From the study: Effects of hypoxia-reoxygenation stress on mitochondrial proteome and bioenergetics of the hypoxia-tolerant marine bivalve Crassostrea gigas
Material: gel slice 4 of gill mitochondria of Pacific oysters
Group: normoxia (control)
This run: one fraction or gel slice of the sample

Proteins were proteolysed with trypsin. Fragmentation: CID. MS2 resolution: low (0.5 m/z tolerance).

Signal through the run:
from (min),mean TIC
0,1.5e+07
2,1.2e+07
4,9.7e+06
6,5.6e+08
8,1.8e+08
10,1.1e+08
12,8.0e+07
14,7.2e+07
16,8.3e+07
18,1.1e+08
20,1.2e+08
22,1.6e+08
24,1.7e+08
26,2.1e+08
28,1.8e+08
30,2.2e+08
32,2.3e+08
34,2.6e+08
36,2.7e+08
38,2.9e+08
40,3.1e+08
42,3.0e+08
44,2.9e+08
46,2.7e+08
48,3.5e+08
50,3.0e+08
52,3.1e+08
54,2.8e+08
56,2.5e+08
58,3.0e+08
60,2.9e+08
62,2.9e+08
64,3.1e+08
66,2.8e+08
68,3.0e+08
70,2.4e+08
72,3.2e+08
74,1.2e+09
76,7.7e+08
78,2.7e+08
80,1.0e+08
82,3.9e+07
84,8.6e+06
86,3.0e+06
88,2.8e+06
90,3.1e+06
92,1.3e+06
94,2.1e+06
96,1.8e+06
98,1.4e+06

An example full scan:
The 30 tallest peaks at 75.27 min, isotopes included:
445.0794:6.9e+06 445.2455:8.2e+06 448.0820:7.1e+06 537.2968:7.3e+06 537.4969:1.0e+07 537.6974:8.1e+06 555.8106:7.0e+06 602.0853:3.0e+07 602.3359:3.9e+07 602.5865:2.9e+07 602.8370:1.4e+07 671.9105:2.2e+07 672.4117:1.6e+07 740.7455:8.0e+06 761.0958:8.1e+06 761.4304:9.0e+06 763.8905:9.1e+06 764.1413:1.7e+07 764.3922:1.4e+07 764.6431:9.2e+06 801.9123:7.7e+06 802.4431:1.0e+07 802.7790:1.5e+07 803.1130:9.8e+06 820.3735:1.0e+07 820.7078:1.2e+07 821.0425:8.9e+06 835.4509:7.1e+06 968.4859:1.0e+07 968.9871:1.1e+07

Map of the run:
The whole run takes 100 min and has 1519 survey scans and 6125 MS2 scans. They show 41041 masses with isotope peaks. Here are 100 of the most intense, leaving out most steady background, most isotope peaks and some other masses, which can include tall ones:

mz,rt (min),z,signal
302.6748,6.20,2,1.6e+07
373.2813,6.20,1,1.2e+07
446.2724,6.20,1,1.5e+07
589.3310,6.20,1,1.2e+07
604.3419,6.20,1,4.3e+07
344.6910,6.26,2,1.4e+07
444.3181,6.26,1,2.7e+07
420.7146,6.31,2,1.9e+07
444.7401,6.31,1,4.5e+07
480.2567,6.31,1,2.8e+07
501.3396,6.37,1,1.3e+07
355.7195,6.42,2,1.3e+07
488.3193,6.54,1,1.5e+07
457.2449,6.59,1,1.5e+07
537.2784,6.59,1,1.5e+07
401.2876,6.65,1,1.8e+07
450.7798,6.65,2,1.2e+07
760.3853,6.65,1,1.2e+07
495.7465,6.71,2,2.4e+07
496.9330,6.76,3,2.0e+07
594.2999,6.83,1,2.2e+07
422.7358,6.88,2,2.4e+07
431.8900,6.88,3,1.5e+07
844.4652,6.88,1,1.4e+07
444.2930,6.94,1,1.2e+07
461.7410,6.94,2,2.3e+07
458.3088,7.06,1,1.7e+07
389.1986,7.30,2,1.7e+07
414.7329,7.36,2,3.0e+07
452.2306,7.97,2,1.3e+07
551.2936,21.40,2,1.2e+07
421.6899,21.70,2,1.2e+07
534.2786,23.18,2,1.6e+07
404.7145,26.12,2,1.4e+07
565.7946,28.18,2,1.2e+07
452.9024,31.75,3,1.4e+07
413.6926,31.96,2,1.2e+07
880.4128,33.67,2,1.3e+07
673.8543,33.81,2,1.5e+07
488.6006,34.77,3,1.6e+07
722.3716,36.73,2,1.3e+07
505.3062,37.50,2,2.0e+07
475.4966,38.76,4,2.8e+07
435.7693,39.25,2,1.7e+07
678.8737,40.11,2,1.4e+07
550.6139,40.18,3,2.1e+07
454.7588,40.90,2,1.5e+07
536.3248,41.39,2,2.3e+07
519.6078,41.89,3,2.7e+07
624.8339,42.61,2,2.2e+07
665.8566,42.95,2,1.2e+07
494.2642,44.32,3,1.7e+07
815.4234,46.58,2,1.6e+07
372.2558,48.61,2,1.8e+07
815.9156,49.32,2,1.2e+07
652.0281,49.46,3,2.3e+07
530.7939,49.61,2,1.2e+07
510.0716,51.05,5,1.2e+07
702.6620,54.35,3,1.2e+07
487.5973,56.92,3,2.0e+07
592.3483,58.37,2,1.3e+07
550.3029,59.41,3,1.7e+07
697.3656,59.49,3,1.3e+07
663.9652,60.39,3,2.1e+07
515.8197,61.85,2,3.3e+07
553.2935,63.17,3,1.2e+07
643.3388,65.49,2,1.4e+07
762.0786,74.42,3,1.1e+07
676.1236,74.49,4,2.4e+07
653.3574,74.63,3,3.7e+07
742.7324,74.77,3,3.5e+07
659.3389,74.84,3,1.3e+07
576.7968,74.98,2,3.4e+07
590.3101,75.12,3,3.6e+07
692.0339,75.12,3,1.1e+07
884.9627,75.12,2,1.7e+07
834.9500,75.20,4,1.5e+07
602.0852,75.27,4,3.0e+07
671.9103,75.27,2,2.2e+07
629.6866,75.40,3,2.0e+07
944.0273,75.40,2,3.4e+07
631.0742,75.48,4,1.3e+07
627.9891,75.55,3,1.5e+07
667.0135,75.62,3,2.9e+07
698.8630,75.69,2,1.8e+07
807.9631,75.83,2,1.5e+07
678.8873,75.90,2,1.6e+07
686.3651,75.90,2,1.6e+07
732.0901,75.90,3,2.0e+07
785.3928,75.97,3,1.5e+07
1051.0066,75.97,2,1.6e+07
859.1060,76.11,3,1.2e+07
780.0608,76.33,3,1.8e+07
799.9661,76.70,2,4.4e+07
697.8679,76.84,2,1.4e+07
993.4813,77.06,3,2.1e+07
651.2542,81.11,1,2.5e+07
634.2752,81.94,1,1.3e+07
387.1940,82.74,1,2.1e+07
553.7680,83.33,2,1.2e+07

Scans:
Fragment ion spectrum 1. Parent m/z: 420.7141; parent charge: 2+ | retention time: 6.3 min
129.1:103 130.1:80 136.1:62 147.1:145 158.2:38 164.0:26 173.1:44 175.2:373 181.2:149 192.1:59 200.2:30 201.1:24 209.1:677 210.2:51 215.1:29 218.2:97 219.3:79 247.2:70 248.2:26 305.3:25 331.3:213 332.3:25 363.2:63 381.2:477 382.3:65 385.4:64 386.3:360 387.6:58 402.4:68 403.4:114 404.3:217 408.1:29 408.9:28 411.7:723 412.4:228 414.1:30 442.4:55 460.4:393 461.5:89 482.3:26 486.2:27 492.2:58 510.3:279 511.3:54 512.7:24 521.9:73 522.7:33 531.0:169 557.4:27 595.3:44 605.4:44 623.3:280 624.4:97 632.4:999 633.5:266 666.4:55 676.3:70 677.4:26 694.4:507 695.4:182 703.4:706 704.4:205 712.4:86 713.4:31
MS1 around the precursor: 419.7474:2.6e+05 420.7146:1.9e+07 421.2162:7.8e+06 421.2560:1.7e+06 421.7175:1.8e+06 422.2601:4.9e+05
Peak assignments:
129.1	y1-H2O
147.1	y1
181.2	a2
200.2	y2-H2O
209.1	b2
218.2	y2
331.3	y3
363.2	b4-H2O
381.2	b4
382.3	b4 M+1
411.7	precursor-H2O²⁺
442.4	y4-H2O
460.4	y4
461.5	y4 M+1
482.3	a5
492.2	b5-H2O
510.3	b5
511.3	b5 M+1
623.3	b6
624.4	b6 M+1
632.4	y6
633.5	y6 M+1
666.4	a7
676.3	b7-H2O
677.4	b7-H2O M+1
694.4	b7
695.4	b7 M+1
703.4	y7
704.4	y7 M+1
Proposed sequence: HAGDELAK
Confidence: 99%
Protein: Cytochrome c oxidase subunit 1 (COX1, A0A0G2R554, Magallana gigas)

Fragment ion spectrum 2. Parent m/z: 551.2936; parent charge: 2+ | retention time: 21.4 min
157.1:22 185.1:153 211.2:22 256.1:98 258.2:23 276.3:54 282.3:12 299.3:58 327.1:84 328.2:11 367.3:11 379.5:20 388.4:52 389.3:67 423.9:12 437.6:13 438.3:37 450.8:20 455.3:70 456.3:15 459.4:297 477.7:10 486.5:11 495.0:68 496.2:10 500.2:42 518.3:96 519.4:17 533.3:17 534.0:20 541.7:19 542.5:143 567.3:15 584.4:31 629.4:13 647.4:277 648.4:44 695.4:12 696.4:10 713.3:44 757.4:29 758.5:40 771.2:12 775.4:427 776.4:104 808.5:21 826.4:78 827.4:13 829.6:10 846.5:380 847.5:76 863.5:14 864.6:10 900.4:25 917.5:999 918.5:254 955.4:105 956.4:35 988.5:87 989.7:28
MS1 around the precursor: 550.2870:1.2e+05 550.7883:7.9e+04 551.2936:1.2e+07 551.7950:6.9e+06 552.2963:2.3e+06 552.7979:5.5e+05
Peak assignments:
157.1	a2
185.1	b2
256.1	b3
258.2	y2-H2O
276.3	y2
299.3	a4
327.1	b4
388.4	y6²⁺
389.3	y3
438.3	b5-NH3
455.3	b5
456.3	b5 M+1
459.4	y8²⁺
495.0	y9²⁺
500.2	y4-H2O
518.3	y4
519.4	y4 M+1
542.5	precursor-H2O²⁺
584.4	b6
647.4	y5
648.4	y5 M+1
713.3	b7
757.4	y6-H2O
758.5	y6-NH3
775.4	y6
776.4	y6 M+1
808.5	b8-H2O
826.4	b8
827.4	b8 M+1
846.5	y7
847.5	y7 M+1
900.4	y8-NH3
917.5	y8
918.5	y8 M+1
955.4	b9
956.4	b9 M+1
988.5	y9
989.7	y9 M+1
Proposed sequence: LAAAQEEIEK
Confidence: 99%
Protein: Radixin (CGI_10017309, K1PUJ1, Magallana gigas)

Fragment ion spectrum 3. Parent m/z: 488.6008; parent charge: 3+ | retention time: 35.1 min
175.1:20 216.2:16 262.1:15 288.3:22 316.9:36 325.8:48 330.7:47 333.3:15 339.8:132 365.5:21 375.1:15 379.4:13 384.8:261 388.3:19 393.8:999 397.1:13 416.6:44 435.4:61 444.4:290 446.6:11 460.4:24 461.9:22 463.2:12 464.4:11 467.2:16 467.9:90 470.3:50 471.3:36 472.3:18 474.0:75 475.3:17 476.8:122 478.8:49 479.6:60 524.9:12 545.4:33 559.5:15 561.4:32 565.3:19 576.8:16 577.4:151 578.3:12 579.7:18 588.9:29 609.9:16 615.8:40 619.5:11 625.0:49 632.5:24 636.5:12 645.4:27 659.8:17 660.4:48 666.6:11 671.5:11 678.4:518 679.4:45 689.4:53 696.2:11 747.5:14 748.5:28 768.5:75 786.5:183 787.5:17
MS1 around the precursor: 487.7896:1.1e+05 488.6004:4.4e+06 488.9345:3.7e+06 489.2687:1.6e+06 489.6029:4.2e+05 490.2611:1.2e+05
Peak assignments:
175.1	y1
288.3	y2
316.9	y5²⁺
339.8	b6²⁺
384.8	y7-H2O²⁺
393.8	y7²⁺
444.4	y8²⁺
460.4	b9²⁺
545.4	y4
577.4	b5
578.3	b5 M+1
588.9	b11²⁺
625.0	y11²⁺
632.5	y5
645.4	b12²⁺
660.4	b6-H2O
678.4	b6
679.4	b6 M+1
689.4	y6
768.5	y7-H2O
786.5	y7
787.5	y7 M+1
Proposed sequence: SKFTITPGSEQIR
Confidence: 99%
Protein: Aconitate hydratase, mitochondrial (A0A8W8JSN8, Magallana gigas)

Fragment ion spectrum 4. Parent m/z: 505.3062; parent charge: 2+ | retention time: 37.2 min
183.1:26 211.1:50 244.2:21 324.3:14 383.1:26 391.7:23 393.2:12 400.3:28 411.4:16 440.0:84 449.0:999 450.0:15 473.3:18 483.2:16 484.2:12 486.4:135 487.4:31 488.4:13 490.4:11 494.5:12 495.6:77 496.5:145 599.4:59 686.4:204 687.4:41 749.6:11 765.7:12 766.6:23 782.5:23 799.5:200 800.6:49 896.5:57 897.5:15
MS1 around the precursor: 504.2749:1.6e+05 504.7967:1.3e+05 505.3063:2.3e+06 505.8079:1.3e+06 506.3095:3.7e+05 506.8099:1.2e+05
Peak assignments:
183.1	a2
211.1	b2
244.2	y2
400.3	y7²⁺
440.0	y8-H2O²⁺
449.0	y8²⁺
486.4	y4
487.4	y4 M+1
496.5	precursor-H2O²⁺
599.4	y5
686.4	y6
687.4	y6 M+1
766.6	b7
782.5	y7-NH3
799.5	y7
800.6	y7 M+1
896.5	y8
897.5	y8 M+1
Proposed sequence: IPLSLNQPK
Confidence: 99%
Protein: Propionyl-CoA carboxylase alpha chain, mitochondrial (A0A8W8IXM5, Magallana gigas)

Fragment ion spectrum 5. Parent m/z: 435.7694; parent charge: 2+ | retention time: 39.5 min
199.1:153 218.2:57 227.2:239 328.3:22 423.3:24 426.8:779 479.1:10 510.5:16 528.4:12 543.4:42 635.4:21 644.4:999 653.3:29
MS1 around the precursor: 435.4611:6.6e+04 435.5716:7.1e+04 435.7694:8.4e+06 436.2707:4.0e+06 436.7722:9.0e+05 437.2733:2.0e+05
Peak assignments:
199.1	a2
218.2	y2
227.2	b2
328.3	b3
423.3	b4-H2O
426.8	precursor-H2O²⁺
543.4	y5
635.4	b6-H2O
644.4	y6
653.3	b6
Proposed sequence: LITIPDAK
Confidence: 90%
Protein: Saccharopine dehydrogenase (NAD(+), L-glutamate-forming) (A0A8W8LL21, Magallana gigas)

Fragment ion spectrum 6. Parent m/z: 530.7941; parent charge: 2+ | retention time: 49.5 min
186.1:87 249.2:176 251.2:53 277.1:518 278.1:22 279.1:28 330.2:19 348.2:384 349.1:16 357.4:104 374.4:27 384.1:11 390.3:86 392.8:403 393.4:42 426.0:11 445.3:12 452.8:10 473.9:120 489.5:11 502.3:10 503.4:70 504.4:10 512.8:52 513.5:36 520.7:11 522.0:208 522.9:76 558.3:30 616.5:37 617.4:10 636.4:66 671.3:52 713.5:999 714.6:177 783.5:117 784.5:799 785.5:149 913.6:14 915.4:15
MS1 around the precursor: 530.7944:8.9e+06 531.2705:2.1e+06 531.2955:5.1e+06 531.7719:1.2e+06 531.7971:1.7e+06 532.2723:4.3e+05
Peak assignments:
249.2	a2
277.1	b2
330.2	b3-H2O
348.2	b3
357.4	y6²⁺
390.3	y3
392.8	y7²⁺
445.3	b4
503.4	y4
504.4	y4 M+1
522.0	precursor-H2O²⁺
558.3	b5
616.5	y5
617.4	y5 M+1
671.3	b6
713.5	y6
714.6	y6 M+1
784.5	y7
Proposed sequence: FEAPLLNTR
Confidence: 99%
Protein: NADH-ubiquinone oxidoreductase 75 kDa subunit, mitochondrial (A0A8W8M7J7, Magallana gigas)

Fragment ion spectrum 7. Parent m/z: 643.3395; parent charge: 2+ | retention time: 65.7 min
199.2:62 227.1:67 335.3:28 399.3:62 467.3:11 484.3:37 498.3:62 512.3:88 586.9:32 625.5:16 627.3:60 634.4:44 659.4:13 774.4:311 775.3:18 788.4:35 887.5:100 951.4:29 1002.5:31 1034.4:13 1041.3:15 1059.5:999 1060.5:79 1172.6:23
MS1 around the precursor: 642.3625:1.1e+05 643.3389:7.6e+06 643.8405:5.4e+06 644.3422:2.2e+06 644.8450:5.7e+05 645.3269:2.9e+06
Peak assignments:
199.2	a2
227.1	b2
335.3	y3
399.3	b4
484.3	a5
498.3	y4
512.3	b5
586.9	y10²⁺
627.3	y5
634.4	precursor-H2O²⁺
659.4	b6
774.4	y6
775.3	y6 M+1
788.4	b7
887.5	y7
951.4	b8
1002.5	y8
1034.4	b9-H2O
1059.5	y9
1060.5	y9 M+1
1172.6	y10
Proposed sequence: IIGDIFEYTSK
Confidence: 99%
Protein: methylmalonyl-CoA mutase (CGI_10009501, K1QE55, Magallana gigas)

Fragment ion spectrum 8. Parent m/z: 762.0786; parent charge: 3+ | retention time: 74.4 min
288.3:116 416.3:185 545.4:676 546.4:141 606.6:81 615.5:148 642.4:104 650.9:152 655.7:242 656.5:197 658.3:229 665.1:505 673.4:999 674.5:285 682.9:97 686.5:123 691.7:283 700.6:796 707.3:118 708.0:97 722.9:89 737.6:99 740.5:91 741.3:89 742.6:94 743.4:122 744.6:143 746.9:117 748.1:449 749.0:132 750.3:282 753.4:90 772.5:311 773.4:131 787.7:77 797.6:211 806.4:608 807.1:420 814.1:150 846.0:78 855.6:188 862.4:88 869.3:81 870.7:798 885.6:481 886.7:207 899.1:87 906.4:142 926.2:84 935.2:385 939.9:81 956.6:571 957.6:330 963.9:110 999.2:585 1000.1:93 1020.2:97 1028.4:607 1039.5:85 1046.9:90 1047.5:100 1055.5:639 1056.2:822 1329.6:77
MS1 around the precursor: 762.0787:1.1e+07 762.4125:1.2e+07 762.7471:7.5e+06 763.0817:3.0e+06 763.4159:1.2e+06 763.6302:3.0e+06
Peak assignments:
288.3	y2
416.3	y3
545.4	y4
546.4	y4 M+1
615.5	b11²⁺
658.3	b6
665.1	b12²⁺
673.4	y5
674.5	y5 M+1
700.6	b13²⁺
772.5	y6
797.6	b15-H2O²⁺
806.4	b15²⁺
814.1	y14²⁺
870.7	y15²⁺ or b16²⁺
885.6	y7
886.7	y7 M+1
906.4	y16²⁺
926.2	b17-H2O²⁺
935.2	b17²⁺
956.6	y8
957.6	y8 M+1
963.9	y17²⁺
999.2	b18²⁺
1028.4	y18²⁺
1055.5	b19²⁺ or y9
Proposed sequence: TQEDAIDSQKLVAIVQEQLR
Confidence: 99%
Protein: EF-hand domain-containing family member C2 (A0A8W8ISY1, Magallana gigas)

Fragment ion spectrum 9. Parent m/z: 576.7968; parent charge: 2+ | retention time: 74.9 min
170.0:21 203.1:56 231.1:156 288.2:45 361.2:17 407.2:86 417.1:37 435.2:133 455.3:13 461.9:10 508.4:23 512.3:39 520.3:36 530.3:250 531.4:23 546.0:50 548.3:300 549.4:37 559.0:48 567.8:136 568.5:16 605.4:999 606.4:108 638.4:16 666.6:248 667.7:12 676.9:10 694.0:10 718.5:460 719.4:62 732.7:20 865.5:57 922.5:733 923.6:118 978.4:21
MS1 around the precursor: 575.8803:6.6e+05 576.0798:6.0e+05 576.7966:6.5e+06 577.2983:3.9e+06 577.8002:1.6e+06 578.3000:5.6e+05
Peak assignments:
203.1	a2
231.1	b2
288.2	b3
361.2	y2
407.2	a4
417.1	b4-H2O
435.2	b4
508.4	y3
520.3	a5
530.3	b5-H2O
531.4	b5-H2O M+1
548.3	b5
549.4	b5 M+1
567.8	precursor-H2O²⁺
605.4	y4
606.4	y4 M+1
718.5	y5
719.4	y5 M+1
865.5	y6
922.5	y7
923.6	y7 M+1
978.4	b8
Proposed sequence: TEGFLPFWR
Confidence: 99%
Protein: ADP/ATP translocase (CGI_10025401, K1R0Y9, Magallana gigas)

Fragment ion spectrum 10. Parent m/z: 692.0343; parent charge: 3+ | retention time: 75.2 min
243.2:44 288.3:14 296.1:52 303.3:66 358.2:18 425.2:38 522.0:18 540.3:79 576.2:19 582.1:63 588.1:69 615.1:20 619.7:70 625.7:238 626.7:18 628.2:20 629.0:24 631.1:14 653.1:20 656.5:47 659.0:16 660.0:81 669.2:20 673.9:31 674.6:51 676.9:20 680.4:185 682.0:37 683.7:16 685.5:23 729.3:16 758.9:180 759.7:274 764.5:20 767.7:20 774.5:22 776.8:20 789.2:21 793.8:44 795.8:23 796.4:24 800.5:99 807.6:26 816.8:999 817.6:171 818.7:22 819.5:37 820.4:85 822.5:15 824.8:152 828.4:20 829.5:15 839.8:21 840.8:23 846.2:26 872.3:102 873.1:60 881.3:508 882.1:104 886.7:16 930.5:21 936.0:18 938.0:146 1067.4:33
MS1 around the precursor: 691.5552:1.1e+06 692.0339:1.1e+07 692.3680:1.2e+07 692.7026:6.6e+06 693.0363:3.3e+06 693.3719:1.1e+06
Peak assignments:
296.1	b3-H2O
303.3	y2
425.2	b4-H2O
540.3	b5-H2O
625.7	y16³⁺
685.5	y12²⁺
758.9	y13²⁺
816.8	y14²⁺
819.5	b7
872.3	y15-H2O²⁺ or y15-NH3²⁺
881.3	y15²⁺
Proposed sequence: EALEDFNQVLAAELLDKR
Confidence: 90%
Protein: Mitochondrial import receptor subunit TOM70 (A0A8W8KPE4, Magallana gigas)

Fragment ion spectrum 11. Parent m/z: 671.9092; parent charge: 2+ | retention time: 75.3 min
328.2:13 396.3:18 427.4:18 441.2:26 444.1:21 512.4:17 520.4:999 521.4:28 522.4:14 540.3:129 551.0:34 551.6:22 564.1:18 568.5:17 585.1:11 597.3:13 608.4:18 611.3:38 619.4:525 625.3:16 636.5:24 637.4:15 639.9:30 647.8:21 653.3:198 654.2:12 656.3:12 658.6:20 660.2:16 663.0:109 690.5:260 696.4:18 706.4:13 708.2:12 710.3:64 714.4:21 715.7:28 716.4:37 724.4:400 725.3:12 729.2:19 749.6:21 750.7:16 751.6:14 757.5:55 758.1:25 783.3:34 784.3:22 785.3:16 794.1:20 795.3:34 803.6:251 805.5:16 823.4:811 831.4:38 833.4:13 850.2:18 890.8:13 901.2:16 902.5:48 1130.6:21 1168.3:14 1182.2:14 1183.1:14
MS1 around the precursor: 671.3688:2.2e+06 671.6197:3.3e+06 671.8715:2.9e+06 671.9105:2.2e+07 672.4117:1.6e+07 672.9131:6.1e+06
Peak assignments:
441.2	b4
520.4	y4
521.4	y4 M+1
540.3	b5
619.4	y5
653.3	b6
654.2	b6 M+1
663.0	precursor-H2O²⁺
690.5	y6
724.4	b7
725.3	b7 M+1
803.6	y7
823.4	b8
1130.6	y10
Proposed sequence: VIDLVLAVPFTR
Confidence: 99%
Protein: Trifunctional enzyme subunit alpha, mitochondrial (CGI_10023439, K1QSX8, Magallana gigas)

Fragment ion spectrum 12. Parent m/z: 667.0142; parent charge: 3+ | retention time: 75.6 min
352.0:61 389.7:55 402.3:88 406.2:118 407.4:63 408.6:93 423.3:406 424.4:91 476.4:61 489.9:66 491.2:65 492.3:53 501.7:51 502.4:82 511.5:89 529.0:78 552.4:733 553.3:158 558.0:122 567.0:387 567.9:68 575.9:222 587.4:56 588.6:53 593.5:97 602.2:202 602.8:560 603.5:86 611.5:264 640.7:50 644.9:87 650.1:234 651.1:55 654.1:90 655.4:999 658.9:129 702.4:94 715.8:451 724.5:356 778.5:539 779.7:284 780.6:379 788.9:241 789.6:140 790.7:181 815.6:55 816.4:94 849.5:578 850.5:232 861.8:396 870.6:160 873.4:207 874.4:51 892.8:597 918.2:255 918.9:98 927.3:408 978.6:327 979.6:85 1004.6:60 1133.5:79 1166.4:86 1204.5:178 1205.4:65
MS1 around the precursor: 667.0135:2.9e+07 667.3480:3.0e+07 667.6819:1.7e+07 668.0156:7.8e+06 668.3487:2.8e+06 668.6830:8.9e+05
Peak assignments:
389.7	y6²⁺
402.3	b4-H2O
406.2	y3-NH3
423.3	y3
424.4	y3 M+1
489.9	y8²⁺
502.4	b10-H2O²⁺ or y13-H2O³⁺
511.5	b10²⁺
552.4	y4
553.3	y4 M+1
575.9	b11²⁺
587.4	b6-H2O
611.5	b12²⁺
658.9	b13-H2O²⁺
702.4	b7-H2O
724.5	b14²⁺
778.5	y6
788.9	b15²⁺
790.7	y14²⁺
816.4	b8-NH3
849.5	y7
850.5	y7 M+1
870.6	b16²⁺
892.8	y16²⁺
918.2	b17-H2O²⁺
927.3	b17²⁺
978.6	y8
979.6	y8 M+1
1133.5	b11-NH3
Proposed sequence: QSGFGKDLGMEALLEYLK
Confidence: 99%
Protein: 10-formyltetrahydrofolate dehydrogenase (A0A8W8LWV5, Magallana gigas)

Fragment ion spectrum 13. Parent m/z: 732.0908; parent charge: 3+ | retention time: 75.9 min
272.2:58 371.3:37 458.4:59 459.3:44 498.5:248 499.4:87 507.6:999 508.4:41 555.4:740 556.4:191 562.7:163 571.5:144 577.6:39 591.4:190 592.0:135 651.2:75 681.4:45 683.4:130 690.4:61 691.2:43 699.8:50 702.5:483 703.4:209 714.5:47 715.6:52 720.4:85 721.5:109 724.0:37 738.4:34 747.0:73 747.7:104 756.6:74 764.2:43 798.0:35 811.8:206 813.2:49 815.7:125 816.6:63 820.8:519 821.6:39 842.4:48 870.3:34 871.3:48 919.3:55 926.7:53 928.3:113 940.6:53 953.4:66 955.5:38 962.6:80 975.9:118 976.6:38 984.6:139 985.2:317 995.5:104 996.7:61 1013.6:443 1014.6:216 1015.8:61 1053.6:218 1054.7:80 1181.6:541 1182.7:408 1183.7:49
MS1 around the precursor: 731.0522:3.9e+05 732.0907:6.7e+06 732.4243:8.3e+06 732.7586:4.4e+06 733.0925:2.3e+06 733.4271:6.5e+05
Peak assignments:
272.2	y2
371.3	y3
458.4	y4
507.6	y9²⁺
555.4	y5
556.4	y5 M+1
571.5	y10²⁺
591.4	b10²⁺
683.4	b6
690.4	b12²⁺
702.5	y6
703.4	y6 M+1
747.0	b13²⁺
756.6	y13²⁺
813.2	y14²⁺
815.7	y7
816.6	y7 M+1
820.8	b14²⁺
928.3	y16²⁺
940.6	b8
984.6	y17²⁺
1013.6	y9
1014.6	y9 M+1
1053.6	b9
1054.7	b9 M+1
1181.6	b10
1182.7	b10 M+1
Proposed sequence: LLLDDIKELQPTLFPSVPR
Confidence: 99%
Protein: Long-chain-fatty-acid--CoA ligase (CGI_10007209, K1PUL2, Magallana gigas)

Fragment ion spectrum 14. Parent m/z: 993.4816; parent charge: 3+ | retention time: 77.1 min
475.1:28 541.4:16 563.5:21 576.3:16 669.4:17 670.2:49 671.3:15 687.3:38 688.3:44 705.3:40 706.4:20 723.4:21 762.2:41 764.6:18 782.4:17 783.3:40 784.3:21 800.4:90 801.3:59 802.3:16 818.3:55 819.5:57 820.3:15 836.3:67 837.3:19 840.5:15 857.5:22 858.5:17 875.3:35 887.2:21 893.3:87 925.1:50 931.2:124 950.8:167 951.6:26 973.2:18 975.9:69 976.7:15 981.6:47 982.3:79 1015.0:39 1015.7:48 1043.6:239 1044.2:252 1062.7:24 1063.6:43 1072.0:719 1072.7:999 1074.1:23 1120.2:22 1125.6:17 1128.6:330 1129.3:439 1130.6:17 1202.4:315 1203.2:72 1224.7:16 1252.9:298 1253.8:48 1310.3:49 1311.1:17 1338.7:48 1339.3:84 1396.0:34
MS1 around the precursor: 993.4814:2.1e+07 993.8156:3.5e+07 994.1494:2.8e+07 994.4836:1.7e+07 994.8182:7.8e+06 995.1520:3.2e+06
Peak assignments:
475.1	b5
723.4	b7
818.3	b8-H2O
836.3	b8
837.3	b8 M+1
875.3	b9-H2O
893.3	b9
931.2	y25³⁺
950.8	y16²⁺
1015.0	y17²⁺
1043.6	y18²⁺
1072.0	y19²⁺
1128.6	y20²⁺
1202.4	y21²⁺
1252.9	y22²⁺
1310.3	y23²⁺
Proposed sequence: STNGDTFLGGEDFDNALVTFLANEFKR
Confidence: 99%
Protein: Stress-70 protein, mitochondrial (CGI_10016162, K1P9D0, Magallana gigas)

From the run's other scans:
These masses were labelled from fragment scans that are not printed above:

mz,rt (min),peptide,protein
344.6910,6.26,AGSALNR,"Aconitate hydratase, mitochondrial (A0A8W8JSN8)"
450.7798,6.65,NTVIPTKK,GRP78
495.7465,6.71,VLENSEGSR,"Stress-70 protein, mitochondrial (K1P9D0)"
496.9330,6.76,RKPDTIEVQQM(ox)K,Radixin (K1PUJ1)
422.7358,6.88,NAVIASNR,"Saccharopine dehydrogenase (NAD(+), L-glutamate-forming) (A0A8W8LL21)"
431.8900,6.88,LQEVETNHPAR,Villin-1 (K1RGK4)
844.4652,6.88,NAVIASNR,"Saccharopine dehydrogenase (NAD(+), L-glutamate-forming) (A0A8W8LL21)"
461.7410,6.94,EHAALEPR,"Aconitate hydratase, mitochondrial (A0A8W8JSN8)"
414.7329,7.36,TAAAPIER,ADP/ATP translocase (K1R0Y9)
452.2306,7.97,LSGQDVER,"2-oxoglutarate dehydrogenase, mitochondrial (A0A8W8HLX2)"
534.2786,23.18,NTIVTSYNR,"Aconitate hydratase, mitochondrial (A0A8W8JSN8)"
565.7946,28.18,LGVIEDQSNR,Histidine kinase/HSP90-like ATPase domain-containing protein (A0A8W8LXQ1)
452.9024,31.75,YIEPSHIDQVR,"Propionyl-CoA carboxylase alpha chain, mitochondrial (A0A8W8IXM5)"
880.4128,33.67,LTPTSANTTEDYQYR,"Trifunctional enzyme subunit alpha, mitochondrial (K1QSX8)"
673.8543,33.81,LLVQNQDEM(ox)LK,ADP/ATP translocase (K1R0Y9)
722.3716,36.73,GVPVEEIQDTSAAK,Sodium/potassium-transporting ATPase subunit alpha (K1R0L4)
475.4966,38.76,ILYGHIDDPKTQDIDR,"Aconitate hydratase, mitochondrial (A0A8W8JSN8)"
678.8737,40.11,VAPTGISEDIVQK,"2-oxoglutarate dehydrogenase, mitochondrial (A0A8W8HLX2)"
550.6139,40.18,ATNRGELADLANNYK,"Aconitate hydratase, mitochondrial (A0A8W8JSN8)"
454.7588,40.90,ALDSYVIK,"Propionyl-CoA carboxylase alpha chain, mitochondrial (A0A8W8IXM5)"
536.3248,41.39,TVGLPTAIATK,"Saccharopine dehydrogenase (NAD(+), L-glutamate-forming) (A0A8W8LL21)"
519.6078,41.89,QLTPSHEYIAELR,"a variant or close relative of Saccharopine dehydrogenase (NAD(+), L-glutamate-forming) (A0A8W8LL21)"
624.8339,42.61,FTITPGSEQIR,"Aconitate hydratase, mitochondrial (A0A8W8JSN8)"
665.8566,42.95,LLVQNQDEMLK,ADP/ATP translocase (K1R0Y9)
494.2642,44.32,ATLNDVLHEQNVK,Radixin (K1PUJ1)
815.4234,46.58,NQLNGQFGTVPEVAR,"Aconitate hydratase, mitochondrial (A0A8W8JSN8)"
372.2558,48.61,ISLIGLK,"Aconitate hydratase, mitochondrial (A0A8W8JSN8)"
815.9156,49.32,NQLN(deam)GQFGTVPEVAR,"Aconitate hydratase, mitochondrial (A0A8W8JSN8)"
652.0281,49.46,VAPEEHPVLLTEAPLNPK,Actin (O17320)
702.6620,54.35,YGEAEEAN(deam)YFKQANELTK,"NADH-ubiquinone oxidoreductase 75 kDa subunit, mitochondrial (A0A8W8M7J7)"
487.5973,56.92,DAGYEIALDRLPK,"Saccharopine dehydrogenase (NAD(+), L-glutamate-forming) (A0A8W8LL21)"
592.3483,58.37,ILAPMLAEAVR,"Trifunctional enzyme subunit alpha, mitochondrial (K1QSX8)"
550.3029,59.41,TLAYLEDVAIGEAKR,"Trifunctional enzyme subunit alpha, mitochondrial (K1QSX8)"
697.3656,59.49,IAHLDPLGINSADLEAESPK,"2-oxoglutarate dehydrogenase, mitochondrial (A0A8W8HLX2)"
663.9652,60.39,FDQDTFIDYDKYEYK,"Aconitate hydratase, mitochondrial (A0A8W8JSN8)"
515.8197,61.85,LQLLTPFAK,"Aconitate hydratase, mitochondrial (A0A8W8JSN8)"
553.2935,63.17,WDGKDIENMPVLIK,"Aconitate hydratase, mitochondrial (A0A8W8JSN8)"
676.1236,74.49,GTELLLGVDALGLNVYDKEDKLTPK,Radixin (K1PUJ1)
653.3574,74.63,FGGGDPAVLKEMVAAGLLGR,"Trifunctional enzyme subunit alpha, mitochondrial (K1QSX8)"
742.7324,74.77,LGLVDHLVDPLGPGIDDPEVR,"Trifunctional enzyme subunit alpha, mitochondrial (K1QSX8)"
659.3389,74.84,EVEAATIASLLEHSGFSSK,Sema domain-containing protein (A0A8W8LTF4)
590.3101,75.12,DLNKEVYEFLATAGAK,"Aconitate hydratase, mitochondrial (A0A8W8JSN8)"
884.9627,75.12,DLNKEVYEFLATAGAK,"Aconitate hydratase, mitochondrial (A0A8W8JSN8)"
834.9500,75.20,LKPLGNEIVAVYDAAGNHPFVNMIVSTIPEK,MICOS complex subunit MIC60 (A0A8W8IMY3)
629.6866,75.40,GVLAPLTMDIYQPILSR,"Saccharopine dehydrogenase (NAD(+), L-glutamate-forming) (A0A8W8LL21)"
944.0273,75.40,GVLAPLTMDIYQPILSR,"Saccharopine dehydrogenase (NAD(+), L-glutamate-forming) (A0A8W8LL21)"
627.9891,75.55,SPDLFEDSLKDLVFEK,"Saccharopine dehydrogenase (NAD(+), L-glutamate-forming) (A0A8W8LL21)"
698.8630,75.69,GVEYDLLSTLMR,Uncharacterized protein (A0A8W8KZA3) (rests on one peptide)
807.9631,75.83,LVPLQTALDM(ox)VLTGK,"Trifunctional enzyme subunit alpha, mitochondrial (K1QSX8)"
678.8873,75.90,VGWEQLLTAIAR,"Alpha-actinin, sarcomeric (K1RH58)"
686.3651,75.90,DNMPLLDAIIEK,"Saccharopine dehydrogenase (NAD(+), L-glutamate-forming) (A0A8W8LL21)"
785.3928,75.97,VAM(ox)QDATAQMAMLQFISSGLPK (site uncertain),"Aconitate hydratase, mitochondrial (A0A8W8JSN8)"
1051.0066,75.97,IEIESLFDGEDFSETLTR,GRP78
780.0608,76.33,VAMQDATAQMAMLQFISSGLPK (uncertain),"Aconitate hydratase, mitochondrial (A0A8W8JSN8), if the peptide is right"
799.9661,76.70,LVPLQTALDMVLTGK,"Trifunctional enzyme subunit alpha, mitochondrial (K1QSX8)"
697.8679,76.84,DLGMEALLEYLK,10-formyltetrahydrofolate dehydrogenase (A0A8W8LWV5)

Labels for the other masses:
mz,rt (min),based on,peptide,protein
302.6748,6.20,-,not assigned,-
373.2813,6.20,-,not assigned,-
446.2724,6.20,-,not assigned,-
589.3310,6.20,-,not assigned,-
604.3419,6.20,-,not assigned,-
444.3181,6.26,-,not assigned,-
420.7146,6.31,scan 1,HAGDELAK,COX1
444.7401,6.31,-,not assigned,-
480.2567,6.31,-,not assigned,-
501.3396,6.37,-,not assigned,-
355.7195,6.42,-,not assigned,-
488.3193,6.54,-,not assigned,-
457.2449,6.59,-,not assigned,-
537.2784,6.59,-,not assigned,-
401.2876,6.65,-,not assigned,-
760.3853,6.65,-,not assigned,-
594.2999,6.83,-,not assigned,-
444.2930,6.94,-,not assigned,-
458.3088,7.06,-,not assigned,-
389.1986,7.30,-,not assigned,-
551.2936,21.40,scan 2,LAAAQEEIEK,Radixin (K1PUJ1)
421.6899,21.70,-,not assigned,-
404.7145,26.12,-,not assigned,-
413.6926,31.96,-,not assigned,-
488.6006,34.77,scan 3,SKFTITPGSEQIR,"Aconitate hydratase, mitochondrial (A0A8W8JSN8)"
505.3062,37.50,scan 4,IPLSLNQPK,"Propionyl-CoA carboxylase alpha chain, mitochondrial (A0A8W8IXM5)"
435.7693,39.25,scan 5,LITIPDAK,"Saccharopine dehydrogenase (NAD(+), L-glutamate-forming) (A0A8W8LL21)"
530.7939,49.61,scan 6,FEAPLLNTR,"NADH-ubiquinone oxidoreductase 75 kDa subunit, mitochondrial (A0A8W8M7J7)"
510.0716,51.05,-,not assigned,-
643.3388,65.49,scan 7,IIGDIFEYTSK,methylmalonyl-CoA mutase (K1QE55)
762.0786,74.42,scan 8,TQEDAIDSQKLVAIVQEQLR,EF-hand domain-containing family member C2 (A0A8W8ISY1)
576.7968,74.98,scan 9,TEGFLPFWR,ADP/ATP translocase (K1R0Y9)
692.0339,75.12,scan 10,EALEDFNQVLAAELLDKR,Mitochondrial import receptor subunit TOM70 (A0A8W8KPE4)
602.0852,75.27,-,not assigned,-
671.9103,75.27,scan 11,VIDLVLAVPFTR,"Trifunctional enzyme subunit alpha, mitochondrial (K1QSX8)"
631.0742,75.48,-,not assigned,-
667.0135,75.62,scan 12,QSGFGKDLGMEALLEYLK,10-formyltetrahydrofolate dehydrogenase (A0A8W8LWV5)
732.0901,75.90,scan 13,LLLDDIKELQPTLFPSVPR,Long-chain-fatty-acid--CoA ligase (K1PUL2)
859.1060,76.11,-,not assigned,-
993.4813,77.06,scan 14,STNGDTFLGGEDFDNALVTFLANEFKR,"Stress-70 protein, mitochondrial (K1P9D0)"
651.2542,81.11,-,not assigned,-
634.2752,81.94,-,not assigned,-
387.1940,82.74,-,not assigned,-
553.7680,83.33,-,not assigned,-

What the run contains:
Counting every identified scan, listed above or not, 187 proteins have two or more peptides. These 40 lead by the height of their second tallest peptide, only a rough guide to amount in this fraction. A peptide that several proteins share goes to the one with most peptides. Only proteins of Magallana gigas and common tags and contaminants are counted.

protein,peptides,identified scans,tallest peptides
"Trifunctional enzyme subunit alpha, mitochondrial (CGI_10023439, K1QSX8, Magallana gigas)",35,80,4.4e+07 3.7e+07 3.5e+07
"Aconitate hydratase, mitochondrial (A0A8W8JSN8, Magallana gigas)",45,123,3.6e+07 3.3e+07 2.8e+07
"Saccharopine dehydrogenase (NAD(+), L-glutamate-forming) (A0A8W8LL21, Magallana gigas)",57,126,3.4e+07 3.0e+07 2.7e+07
"ADP/ATP translocase (CGI_10025401, K1R0Y9, Magallana gigas)",18,44,3.4e+07 3.0e+07 1.5e+07
"Endoplasmic reticulum chaperone BIP (GRP78, Q75W49, Magallana gigas)",42,95,3.7e+07 2.5e+07 1.6e+07
"Radixin (CGI_10017309, K1PUJ1, Magallana gigas)",47,125,3.6e+07 2.4e+07 2.0e+07
"Stress-70 protein, mitochondrial (CGI_10016162, K1P9D0, Magallana gigas)",21,48,2.4e+07 2.1e+07 1.0e+07
"Propionyl-CoA carboxylase alpha chain, mitochondrial (A0A8W8IXM5, Magallana gigas)",42,97,2.0e+07 1.5e+07 1.4e+07
"10-formyltetrahydrofolate dehydrogenase (A0A8W8LWV5, Magallana gigas)",41,81,2.9e+07 1.4e+07 1.1e+07
"2-oxoglutarate dehydrogenase, mitochondrial (A0A8W8HLX2, Magallana gigas)",33,75,1.4e+07 1.3e+07 1.3e+07
"NADH-ubiquinone oxidoreductase 75 kDa subunit, mitochondrial (A0A8W8M7J7, Magallana gigas)",33,69,1.8e+07 1.2e+07 1.2e+07
"Histidine kinase/HSP90-like ATPase domain-containing protein (A0A8W8LXQ1, Magallana gigas)",40,68,1.4e+07 1.2e+07 1.1e+07
"Sodium/potassium-transporting ATPase subunit alpha (CGI_10005591, K1R0L4, Magallana gigas)",37,64,1.3e+07 1.1e+07 1.0e+07
"Alpha-actinin, sarcomeric (CGI_10003110, K1RH58, Magallana gigas)",37,64,1.6e+07 1.1e+07 9.8e+06
"methylmalonyl-CoA mutase (CGI_10009501, K1QE55, Magallana gigas)",32,57,1.4e+07 1.1e+07 7.8e+06
"Villin-1 (CGI_10025594, K1RGK4, Magallana gigas)",18,35,1.5e+07 1.1e+07 1.0e+07
"Long-chain-fatty-acid--CoA ligase (CGI_10007209, K1PUL2, Magallana gigas)",19,26,2.0e+07 1.1e+07 9.9e+06
"Actin (O17320, Magallana gigas)",21,46,2.3e+07 1.0e+07 1.0e+07
"MICOS complex subunit MIC60 (A0A8W8IMY3, Magallana gigas)",36,68,1.5e+07 9.6e+06 8.1e+06
"Pyruvate dehydrogenase phosphatase regulatory subunit, mitochondrial (A0A8W8K5Y5, Magallana gigas)",13,22,9.1e+06 9.0e+06 8.6e+06
"Dynamin-like GTPase OPA1, mitochondrial (A0A8W8JXI1, Magallana gigas)",26,39,9.9e+06 8.2e+06 6.7e+06
"Glycine cleavage system P protein (A0A8W8JE63, Magallana gigas)",25,40,8.2e+06 7.8e+06 6.2e+06
"71kDa heat shock connate protein (hsp70, Q9XZJ2, Magallana gigas)",23,40,8.0e+06 7.5e+06 5.4e+06
"Dipeptidase (A0A8W8M9K6, Magallana gigas)",16,25,8.1e+06 7.4e+06 7.0e+06
"Succinate dehydrogenase [ubiquinone] flavoprotein subunit, mitochondrial (CGI_10022522, K1R115, Magallana gigas)",13,14,8.5e+06 7.3e+06 4.0e+06
"Neural cell adhesion molecule 1 (A0A8W8L5W6, Magallana gigas)",21,38,8.5e+06 6.9e+06 5.7e+06
"Acetyl-coenzyme A synthetase (A0A8W8HUC6, Magallana gigas)",12,19,1.1e+07 6.6e+06 4.0e+06
"Plasminogen (A0A8W8I5I6, Magallana gigas)",10,15,8.3e+06 6.5e+06 6.0e+06
"Alpha-N-acetylglucosaminidase (CGI_10021969, K1QMS4, Magallana gigas)",13,17,1.0e+07 6.1e+06 4.1e+06
"Heat shock protein HSP 90-alpha 1 (CGI_10017621, K1PNQ5, Magallana gigas)",21,27,1.2e+07 6.0e+06 5.6e+06
"aldehyde dehydrogenase (NAD(+)) (CGI_10012671, K1QNT7, Magallana gigas)",16,25,7.0e+06 6.0e+06 5.9e+06
"Threonine synthase-like 1 (CGI_10009616, K1PRV2, Magallana gigas)",13,23,7.6e+06 6.0e+06 5.0e+06
"Phosphate carrier protein, mitochondrial (CGI_10012871, K1QYT5, Magallana gigas)",7,14,1.1e+07 5.7e+06 5.6e+06
"5'-AMP-activated protein kinase subunit beta-1 (A0A8W8HT89, Magallana gigas)",4,5,8.2e+06 5.7e+06 4.0e+06
"PID domain-containing protein (A0A8W8K5I0, Magallana gigas)",17,21,5.7e+06 5.6e+06 4.4e+06
"Paramyosin (CGI_10001653, K1QTC1, Magallana gigas)",33,46,5.7e+06 5.4e+06 4.2e+06
"Glycosyl hydrolase family 13 catalytic domain-containing protein (A0A8W8I5U2, Magallana gigas)",17,20,8.7e+06 5.4e+06 5.1e+06
"AFG3-like protein 2 (CGI_10019392, K1PNC7, Magallana gigas)",14,19,5.3e+06 5.2e+06 4.0e+06
"Mitochondrial import receptor subunit TOM70 (A0A8W8KPE4, Magallana gigas)",11,17,1.1e+07 5.2e+06 4.4e+06
"Sema domain-containing protein (A0A8W8LTF4, Magallana gigas)",9,13,1.3e+07 5.0e+06 3.0e+06